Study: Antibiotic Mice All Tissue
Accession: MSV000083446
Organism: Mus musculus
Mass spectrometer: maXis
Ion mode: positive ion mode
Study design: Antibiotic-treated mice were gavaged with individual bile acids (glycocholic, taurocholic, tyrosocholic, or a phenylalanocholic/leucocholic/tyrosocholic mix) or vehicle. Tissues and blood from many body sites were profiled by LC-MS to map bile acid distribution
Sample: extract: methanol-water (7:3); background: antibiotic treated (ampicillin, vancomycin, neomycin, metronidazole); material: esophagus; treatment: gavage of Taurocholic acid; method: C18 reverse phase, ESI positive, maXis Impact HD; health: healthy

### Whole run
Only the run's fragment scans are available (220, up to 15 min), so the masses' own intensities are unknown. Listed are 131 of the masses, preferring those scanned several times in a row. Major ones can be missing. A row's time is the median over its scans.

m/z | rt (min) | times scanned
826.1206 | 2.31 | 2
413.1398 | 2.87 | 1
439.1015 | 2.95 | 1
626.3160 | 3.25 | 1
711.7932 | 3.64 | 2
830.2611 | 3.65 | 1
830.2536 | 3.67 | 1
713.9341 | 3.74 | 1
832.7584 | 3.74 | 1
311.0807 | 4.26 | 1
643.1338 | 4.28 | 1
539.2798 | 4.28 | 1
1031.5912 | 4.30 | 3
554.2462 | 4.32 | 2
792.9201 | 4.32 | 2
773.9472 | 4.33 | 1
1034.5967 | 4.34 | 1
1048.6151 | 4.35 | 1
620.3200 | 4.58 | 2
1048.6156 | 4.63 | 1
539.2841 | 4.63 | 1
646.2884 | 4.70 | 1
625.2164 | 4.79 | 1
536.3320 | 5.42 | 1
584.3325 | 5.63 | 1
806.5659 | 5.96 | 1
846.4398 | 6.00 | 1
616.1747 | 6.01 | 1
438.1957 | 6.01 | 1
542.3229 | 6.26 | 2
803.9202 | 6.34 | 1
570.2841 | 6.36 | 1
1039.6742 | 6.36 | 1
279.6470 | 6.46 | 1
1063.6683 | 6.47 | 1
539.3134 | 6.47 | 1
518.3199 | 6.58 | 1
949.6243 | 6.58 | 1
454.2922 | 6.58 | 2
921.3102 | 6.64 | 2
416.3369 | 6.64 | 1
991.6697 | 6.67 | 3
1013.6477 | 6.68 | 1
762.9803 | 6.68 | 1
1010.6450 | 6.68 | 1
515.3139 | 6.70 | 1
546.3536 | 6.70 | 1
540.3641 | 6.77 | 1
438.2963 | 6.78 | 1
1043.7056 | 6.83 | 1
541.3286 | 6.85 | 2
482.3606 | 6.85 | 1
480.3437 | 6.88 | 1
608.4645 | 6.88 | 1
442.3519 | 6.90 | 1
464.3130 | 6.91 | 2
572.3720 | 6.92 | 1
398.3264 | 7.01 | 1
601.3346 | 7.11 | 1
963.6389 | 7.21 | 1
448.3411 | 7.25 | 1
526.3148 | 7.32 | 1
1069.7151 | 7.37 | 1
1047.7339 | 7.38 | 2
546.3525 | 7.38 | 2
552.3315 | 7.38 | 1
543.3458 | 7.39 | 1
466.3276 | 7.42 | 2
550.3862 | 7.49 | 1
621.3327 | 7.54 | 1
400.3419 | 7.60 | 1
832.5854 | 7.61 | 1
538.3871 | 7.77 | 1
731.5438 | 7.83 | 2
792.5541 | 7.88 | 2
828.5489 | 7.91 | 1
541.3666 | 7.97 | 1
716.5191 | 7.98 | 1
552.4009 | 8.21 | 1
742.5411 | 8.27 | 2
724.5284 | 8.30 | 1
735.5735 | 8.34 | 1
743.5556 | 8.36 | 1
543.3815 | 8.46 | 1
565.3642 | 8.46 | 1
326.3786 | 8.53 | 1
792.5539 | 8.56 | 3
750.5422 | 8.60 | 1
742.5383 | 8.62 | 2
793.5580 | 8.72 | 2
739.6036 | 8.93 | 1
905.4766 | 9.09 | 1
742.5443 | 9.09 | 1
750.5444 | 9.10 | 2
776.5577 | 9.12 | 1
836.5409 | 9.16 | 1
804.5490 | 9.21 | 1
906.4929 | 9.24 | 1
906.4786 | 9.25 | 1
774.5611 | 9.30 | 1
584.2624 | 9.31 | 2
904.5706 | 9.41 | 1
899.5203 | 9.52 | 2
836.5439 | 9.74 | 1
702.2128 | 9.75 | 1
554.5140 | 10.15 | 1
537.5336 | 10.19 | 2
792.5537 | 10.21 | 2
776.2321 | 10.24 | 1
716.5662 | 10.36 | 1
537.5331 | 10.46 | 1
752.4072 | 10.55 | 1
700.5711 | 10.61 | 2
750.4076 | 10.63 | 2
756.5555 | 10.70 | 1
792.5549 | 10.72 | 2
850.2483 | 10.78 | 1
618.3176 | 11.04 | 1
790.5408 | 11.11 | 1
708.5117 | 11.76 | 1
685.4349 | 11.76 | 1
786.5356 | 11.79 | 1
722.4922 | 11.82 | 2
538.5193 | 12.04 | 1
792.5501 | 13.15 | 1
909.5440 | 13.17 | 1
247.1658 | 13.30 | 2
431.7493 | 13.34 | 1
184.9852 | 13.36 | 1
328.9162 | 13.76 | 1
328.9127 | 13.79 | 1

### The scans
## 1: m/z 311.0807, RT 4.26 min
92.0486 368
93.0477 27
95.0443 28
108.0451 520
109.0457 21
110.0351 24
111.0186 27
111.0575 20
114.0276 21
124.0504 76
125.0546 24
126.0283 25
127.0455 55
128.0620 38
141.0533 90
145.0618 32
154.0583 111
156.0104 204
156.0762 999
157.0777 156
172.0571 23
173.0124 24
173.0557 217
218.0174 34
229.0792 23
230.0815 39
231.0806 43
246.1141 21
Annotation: Formula C12H14N4O4S, ion [M+H]+. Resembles Sulfadimethoxine (COc1cc(NS(=O)(=O)c2ccc(N)cc2)nc(OC)n1) but not peak for peak; possibly an isomer.
Peak formulas, by exact mass: m/z 173.0557 C6H9N2O4+ (C6H6N2S lost); m/z 156.0762 C6H10N3O2+ (C6H5NO2S lost); m/z 156.0104 C6H6NO2S+ (C6H9N3O2 lost); m/z 141.0533 C7H9O3+ (C5H6N4OS lost); m/z 124.0504 C5H6N3O+ (C7H9NO3S lost); m/z 92.0486 C6H6N+

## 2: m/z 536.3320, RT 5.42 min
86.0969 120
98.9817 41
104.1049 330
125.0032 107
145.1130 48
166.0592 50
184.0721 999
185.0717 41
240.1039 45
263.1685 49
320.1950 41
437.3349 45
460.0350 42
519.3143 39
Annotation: Likely the lipid PC 18:1 (C26H50NO8P, [M+H]+). A better scan would help confirm this.
Peak formulas, by exact mass: m/z 437.3349 C23H50O5P+ (C3HNO3 lost); m/z 86.0969 C5H12N+

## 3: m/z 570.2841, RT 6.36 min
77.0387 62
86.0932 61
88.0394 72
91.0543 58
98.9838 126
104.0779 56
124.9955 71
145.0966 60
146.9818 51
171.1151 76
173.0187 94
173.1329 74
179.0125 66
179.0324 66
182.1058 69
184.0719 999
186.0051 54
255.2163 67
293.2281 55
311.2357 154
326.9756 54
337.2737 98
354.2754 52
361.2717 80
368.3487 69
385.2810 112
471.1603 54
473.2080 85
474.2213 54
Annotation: A weak lead: LPS 22:6, C28H44NO9P, [M+H]+. A better scan would help confirm this.
Peak formulas, by exact mass: m/z 474.2213 C22H37NO8P+ (C6H8O lost); m/z 473.2080 C26H34O6P+; m/z 361.2717 C23H37O3+; m/z 337.2737 C21H37O3+; m/z 311.2357 C22H31O+; m/z 179.0324 C9H7O4+; m/z 171.1151 C13H15+; m/z 98.9838 H4O4P+; m/z 91.0543 C7H7+; m/z 88.0394 C3H6NO2+; m/z 77.0387 C6H5+

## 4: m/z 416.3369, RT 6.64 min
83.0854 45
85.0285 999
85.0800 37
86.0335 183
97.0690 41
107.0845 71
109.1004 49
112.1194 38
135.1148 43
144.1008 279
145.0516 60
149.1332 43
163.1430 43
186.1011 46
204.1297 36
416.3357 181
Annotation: Level 3: CAR 16:0;O | C23H45NO5 | [M+H]+.
Peak formulas, by exact mass: m/z 416.3357 C23H46NO5+ precursor; m/z 144.1008 C7H14NO2+; m/z 109.1004 C8H13+; m/z 107.0845 C8H11+; m/z 85.0285 C4H5O2+; m/z 83.0854 C6H11+

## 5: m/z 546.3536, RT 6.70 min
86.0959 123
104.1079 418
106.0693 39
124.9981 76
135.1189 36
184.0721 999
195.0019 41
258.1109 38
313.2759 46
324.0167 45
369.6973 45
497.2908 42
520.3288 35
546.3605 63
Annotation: lysophosphatidylcholine; LPC 20:3; C28H52NO7P; [M+H]+.
Peak formulas, by exact mass: m/z 86.0959 C5H12N+

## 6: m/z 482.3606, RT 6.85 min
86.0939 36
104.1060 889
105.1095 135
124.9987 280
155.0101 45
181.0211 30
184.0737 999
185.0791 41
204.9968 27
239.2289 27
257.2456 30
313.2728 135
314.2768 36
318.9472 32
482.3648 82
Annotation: Likely the lipid LPC O-16:0 (C24H52NO6P, [M+H]+).
Peak formulas, by exact mass: m/z 313.2728 C19H37O3+; m/z 155.0101 C3H8O5P+; m/z 124.9987 C2H6O4P+; m/z 104.1060 C5H14NO+

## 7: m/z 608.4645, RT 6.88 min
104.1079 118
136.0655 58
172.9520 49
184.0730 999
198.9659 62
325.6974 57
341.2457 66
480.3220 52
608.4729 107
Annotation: lysophosphatidylcholine; LPC 24:0; C32H66NO7P; [M+H]+.

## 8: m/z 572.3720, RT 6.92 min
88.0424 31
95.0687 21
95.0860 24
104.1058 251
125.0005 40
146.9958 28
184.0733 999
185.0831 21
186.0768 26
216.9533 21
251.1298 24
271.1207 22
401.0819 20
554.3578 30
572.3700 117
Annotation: [M+H]+ of LPC 22:4, C30H54NO7P (rule-based lipid annotation).
Peak formulas, by exact mass: m/z 572.3700 C30H55NO7P+ precursor; m/z 104.1058 C5H14NO+

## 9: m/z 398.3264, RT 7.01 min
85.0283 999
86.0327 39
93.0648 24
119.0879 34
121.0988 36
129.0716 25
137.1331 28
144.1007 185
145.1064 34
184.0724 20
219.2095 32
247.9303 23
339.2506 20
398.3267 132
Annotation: Level 3: CAR 16:1 | C23H43NO4 | [M+H]+.
Peak formulas, by exact mass: m/z 398.3267 C23H44NO4+ precursor; m/z 144.1007 C7H14NO2+; m/z 85.0283 C4H5O2+

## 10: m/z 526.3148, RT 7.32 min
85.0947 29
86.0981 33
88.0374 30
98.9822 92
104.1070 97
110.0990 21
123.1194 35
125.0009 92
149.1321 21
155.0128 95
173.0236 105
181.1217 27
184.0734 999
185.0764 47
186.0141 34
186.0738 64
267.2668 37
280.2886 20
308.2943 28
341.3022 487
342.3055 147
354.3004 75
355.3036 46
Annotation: A weak lead: PC 16:0;O, C24H48NO9P, [M+H]+. A better scan would help confirm this.
Peak formulas, by exact mass: m/z 354.3004 C21H40NO3+ (C3H9O6P lost); m/z 341.3022 C21H41O3+ (C3H8NO6P lost); m/z 173.0236 C6H8NO3P+•; m/z 104.1070 C5H14NO+

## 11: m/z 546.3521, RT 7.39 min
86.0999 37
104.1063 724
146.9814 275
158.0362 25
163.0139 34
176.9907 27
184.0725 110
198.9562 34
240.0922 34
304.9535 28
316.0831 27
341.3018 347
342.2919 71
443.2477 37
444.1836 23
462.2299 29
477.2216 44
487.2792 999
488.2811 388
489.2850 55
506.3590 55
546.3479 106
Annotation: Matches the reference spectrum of LPC 18:0: C26H54NO7P, ion [M+Na]+. Class: lysophosphatidylcholine.
Peak formulas, by exact mass: m/z 546.3479 C26H54NNaO7P+ precursor; m/z 487.2792 C23H45NaO7P+ (C3H9N lost); m/z 341.3018 C21H41O3+; m/z 146.9814 C2H5NaO4P+; m/z 104.1063 C5H14NO+

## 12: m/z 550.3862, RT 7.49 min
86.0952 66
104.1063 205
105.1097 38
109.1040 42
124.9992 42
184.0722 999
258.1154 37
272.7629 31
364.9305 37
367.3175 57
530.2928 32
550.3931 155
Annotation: Fragments are those of a lysophosphatidylcholine. Mass fits LPC 20:1, C28H56NO7P, as [M+H]+.
Peak formulas, by exact mass: m/z 367.3175 C23H43O3+ (C5H14NO4P lost); m/z 124.9992 C2H6O4P+; m/z 104.1063 C5H14NO+; m/z 86.0952 C5H12N+

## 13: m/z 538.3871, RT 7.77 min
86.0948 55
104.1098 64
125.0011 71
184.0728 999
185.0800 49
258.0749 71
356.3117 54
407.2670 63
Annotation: A weak lead: LPC 19:0, C27H56NO7P, [M+H]+.
Peak formulas, by exact mass: m/z 407.2670 C24H40O3P+; m/z 185.0800 C9H13O4+

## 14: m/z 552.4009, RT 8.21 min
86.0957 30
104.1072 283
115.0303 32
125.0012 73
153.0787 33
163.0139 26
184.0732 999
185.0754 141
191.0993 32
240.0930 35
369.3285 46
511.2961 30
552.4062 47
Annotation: LPC 20:0, C28H58NO7P, [M+H]+; lysophosphatidylcholine by its class-specific fragments.
Peak formulas, by exact mass: m/z 552.4062 C28H59NO7P+ precursor; m/z 104.1072 C5H14NO+

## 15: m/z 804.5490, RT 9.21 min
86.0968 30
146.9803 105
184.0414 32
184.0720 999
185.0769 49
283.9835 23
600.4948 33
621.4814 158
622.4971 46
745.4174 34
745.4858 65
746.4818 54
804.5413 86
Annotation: [M+H]+ of PC 38:7, C46H78NO8P.
Peak formulas, by exact mass: m/z 804.5413 C46H79NO8P+ precursor; m/z 622.4971 C44H64NO+; m/z 621.4814 C34H70O7P+ (C12H9NO lost)

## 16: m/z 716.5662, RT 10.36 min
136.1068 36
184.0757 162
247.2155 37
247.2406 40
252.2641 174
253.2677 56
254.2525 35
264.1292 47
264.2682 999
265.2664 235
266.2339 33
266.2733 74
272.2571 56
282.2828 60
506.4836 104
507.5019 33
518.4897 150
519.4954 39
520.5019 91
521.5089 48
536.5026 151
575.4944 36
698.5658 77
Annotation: Likely the lipid HexCer 34:1;O3 (C40H77NO9, [M+H]+). A better scan would help confirm this.
Peak formulas, by exact mass: m/z 536.5026 C34H66NO3+ (C6H12O6 lost); m/z 518.4897 C34H64NO2+ (C6H14O7 lost); m/z 506.4836 C37H62+•; m/z 272.2571 C16H34NO2+; m/z 264.2682 C18H34N+; m/z 247.2406 C18H31+

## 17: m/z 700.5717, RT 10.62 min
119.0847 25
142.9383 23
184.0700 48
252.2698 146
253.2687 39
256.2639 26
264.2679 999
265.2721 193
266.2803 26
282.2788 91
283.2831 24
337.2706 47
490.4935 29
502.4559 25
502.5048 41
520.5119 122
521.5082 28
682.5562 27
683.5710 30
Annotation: [M+H]+ of HexCer 18:1;O2/16:0, C40H77NO8 (rule-based lipid annotation).
Peak formulas, by exact mass: m/z 337.2706 C21H37O3+; m/z 282.2788 C18H36NO+; m/z 264.2679 C18H34N+

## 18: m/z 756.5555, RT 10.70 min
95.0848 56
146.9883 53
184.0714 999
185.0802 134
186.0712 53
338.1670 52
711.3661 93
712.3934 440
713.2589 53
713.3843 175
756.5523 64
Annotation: Lipid: PC 34:3 (C42H78NO8P, [M+H]+).
Peak formulas, by exact mass: m/z 756.5523 C42H79NO8P+ precursor; m/z 185.0802 C9H13O4+; m/z 95.0848 C7H11+

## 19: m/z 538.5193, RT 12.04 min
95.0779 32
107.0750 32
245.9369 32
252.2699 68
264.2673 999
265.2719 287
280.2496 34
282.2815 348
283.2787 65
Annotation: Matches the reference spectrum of Cer 18:1;O2/16:0: C34H67NO3, ion [M+H]+.
Peak formulas, by exact mass: m/z 264.2673 C18H34N+

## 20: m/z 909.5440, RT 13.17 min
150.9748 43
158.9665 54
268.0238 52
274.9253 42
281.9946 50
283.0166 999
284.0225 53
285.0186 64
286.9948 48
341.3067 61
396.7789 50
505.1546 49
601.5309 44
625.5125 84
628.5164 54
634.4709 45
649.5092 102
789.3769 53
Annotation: Likely the lipid PI 38:4 (C47H83O13P, [M+Na]+).
Peak formulas, by exact mass: m/z 283.0166 C6H13NaO9P+

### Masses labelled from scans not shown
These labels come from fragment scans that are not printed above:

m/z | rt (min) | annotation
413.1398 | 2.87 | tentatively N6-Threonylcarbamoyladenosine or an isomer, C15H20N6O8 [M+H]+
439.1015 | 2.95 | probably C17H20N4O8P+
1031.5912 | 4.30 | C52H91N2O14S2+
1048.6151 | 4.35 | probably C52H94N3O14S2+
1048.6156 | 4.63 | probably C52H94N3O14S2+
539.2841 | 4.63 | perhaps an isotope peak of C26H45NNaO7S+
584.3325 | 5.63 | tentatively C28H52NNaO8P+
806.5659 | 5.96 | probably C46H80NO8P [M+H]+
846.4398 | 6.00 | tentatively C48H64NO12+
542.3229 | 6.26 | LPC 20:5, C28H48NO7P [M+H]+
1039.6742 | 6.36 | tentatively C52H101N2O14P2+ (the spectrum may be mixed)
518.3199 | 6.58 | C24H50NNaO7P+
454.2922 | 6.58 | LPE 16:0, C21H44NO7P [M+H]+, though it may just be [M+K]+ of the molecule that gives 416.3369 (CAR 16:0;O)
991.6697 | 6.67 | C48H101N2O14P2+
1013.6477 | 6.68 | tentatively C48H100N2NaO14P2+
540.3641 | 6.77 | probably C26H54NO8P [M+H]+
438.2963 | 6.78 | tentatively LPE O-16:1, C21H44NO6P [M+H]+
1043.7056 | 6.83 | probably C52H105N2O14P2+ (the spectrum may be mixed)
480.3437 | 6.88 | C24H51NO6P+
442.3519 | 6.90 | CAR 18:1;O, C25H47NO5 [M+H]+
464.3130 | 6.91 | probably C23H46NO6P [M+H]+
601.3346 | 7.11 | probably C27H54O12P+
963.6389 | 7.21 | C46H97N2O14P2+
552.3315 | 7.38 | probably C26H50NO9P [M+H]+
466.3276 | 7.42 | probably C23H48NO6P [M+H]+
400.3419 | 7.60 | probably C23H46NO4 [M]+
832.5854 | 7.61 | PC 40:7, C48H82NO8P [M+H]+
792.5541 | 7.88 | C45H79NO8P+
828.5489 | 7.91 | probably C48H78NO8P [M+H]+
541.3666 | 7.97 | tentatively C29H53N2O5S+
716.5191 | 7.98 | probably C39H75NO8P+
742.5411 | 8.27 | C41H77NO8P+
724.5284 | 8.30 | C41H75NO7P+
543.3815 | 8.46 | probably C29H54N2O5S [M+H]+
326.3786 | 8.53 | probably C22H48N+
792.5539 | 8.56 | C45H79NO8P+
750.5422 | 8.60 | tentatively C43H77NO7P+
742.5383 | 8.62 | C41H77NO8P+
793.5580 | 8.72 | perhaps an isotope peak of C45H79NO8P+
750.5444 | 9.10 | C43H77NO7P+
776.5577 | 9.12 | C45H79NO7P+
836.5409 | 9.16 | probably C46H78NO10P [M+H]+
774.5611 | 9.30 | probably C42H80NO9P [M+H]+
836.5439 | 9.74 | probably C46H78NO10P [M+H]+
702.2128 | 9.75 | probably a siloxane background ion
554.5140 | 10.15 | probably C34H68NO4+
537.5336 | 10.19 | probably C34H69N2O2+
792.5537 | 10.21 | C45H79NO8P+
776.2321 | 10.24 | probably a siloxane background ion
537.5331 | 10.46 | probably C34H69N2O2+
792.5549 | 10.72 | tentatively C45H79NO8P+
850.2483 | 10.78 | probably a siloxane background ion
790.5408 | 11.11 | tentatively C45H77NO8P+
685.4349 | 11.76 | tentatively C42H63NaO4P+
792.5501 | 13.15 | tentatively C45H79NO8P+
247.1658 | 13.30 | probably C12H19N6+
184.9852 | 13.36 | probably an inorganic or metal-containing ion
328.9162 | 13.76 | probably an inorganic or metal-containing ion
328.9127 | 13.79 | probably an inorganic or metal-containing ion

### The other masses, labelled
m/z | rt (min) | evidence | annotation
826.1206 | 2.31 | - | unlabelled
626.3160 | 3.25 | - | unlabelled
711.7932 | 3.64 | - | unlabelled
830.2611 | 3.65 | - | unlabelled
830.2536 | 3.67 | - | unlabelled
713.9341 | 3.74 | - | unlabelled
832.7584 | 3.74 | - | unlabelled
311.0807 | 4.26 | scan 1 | tentatively Sulfadimethoxine or an isomer, C12H14N4O4S [M+H]+, often an added standard
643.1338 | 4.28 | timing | probably [2M+Na]+ of the molecule that gives 311.0807 (tentatively Sulfadimethoxine or an isomer), often an added standard
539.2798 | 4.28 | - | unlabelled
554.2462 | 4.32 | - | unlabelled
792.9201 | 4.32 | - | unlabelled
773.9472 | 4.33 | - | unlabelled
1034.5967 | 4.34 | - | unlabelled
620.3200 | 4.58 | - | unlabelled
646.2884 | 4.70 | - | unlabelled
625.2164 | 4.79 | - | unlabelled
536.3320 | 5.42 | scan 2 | likely PC 18:1, C26H50NO8P [M+H]+
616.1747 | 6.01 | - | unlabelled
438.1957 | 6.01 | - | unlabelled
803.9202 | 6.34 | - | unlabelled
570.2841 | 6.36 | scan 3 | tentatively LPS 22:6, C28H44NO9P [M+H]+
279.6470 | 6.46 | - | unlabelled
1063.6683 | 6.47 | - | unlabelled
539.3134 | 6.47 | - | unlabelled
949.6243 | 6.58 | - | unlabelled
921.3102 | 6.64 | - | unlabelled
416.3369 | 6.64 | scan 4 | CAR 16:0;O, C23H45NO5 [M+H]+
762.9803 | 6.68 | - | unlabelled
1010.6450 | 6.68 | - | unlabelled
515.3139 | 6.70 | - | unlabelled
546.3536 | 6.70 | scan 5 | LPC 20:3, C28H52NO7P [M+H]+
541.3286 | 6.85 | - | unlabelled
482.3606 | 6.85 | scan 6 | likely LPC O-16:0, C24H52NO6P [M+H]+
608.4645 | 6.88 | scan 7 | LPC 24:0, C32H66NO7P [M+H]+
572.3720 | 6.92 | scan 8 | LPC 22:4, C30H54NO7P [M+H]+
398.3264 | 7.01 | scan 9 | CAR 16:1, C23H43NO4 [M+H]+
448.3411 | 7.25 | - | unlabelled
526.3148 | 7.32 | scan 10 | tentatively PC 16:0;O, C24H48NO9P [M+H]+
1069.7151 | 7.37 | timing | probably [2M+Na]+ of the molecule that gives 546.3525 (putatively LPC 18:0)
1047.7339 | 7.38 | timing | probably [2M+H]+ of the molecule that gives 546.3525 (putatively LPC 18:0)
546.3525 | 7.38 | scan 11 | putatively LPC 18:0, C26H54NO7P [M+Na]+
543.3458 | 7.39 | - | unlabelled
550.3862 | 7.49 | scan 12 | LPC 20:1, C28H56NO7P [M+H]+
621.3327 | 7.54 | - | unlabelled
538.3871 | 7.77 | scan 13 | tentatively LPC 19:0, C27H56NO7P [M+H]+
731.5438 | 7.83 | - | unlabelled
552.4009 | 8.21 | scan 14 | LPC 20:0, C28H58NO7P [M+H]+
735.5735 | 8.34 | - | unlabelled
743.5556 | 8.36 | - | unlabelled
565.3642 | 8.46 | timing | probably [M+Na]+ of the molecule that gives 543.3815 (C29H54N2O5S)
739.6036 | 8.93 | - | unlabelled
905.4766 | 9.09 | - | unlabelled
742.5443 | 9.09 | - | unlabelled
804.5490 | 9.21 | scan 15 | PC 38:7, C46H78NO8P [M+H]+
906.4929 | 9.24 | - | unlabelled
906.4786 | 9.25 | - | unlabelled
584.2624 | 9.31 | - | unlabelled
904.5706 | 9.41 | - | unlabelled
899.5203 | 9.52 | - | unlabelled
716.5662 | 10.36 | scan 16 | likely HexCer 34:1;O3, C40H77NO9 [M+H]+
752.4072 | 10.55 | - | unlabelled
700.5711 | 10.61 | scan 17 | HexCer 18:1;O2/16:0, C40H77NO8 [M+H]+
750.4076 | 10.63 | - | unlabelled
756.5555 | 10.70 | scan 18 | PC 34:3, C42H78NO8P [M+H]+
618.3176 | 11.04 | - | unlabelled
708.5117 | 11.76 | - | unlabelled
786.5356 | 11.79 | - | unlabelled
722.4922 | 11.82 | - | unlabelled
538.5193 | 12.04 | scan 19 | putatively Cer 18:1;O2/16:0, C34H67NO3 [M+H]+
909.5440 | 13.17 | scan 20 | likely PI 38:4, C47H83O13P [M+Na]+
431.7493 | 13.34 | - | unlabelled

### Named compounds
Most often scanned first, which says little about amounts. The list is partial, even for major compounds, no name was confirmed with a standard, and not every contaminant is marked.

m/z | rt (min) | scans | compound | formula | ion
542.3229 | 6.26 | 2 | LPC 20:5 | C28H48NO7P | [M+H]+
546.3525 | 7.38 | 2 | putatively LPC 18:0 | C26H54NO7P | [M+Na]+
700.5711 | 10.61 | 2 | HexCer 18:1;O2/16:0 | C40H77NO8 | [M+H]+
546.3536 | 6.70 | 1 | LPC 20:3 | C28H52NO7P | [M+H]+
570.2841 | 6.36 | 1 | tentatively LPS 22:6 | C28H44NO9P | [M+H]+
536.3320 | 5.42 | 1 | likely PC 18:1 | C26H50NO8P | [M+H]+
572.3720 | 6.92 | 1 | LPC 22:4 | C30H54NO7P | [M+H]+
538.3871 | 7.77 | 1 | tentatively LPC 19:0 | C27H56NO7P | [M+H]+
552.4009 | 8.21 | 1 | LPC 20:0 | C28H58NO7P | [M+H]+
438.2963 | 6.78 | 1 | tentatively LPE O-16:1 | C21H44NO6P | [M+H]+
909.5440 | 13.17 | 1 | likely PI 38:4 | C47H83O13P | [M+Na]+
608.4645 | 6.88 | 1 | LPC 24:0 | C32H66NO7P | [M+H]+
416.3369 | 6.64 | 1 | CAR 16:0;O | C23H45NO5 | [M+H]+
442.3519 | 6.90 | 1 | CAR 18:1;O | C25H47NO5 | [M+H]+
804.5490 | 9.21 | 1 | PC 38:7 | C46H78NO8P | [M+H]+
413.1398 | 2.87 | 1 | tentatively N6-Threonylcarbamoyladenosine or an isomer | C15H20N6O8 | [M+H]+
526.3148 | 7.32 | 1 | tentatively PC 16:0;O | C24H48NO9P | [M+H]+
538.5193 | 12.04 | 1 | putatively Cer 18:1;O2/16:0 | C34H67NO3 | [M+H]+
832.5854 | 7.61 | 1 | PC 40:7 | C48H82NO8P | [M+H]+
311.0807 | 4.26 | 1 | tentatively Sulfadimethoxine or an isomer, often an added standard | C12H14N4O4S | [M+H]+
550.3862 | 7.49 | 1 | LPC 20:1 | C28H56NO7P | [M+H]+
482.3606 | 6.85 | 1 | likely LPC O-16:0 | C24H52NO6P | [M+H]+
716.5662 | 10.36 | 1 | likely HexCer 34:1;O3 | C40H77NO9 | [M+H]+
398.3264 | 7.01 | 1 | CAR 16:1 | C23H43NO4 | [M+H]+
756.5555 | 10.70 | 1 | PC 34:3 | C42H78NO8P | [M+H]+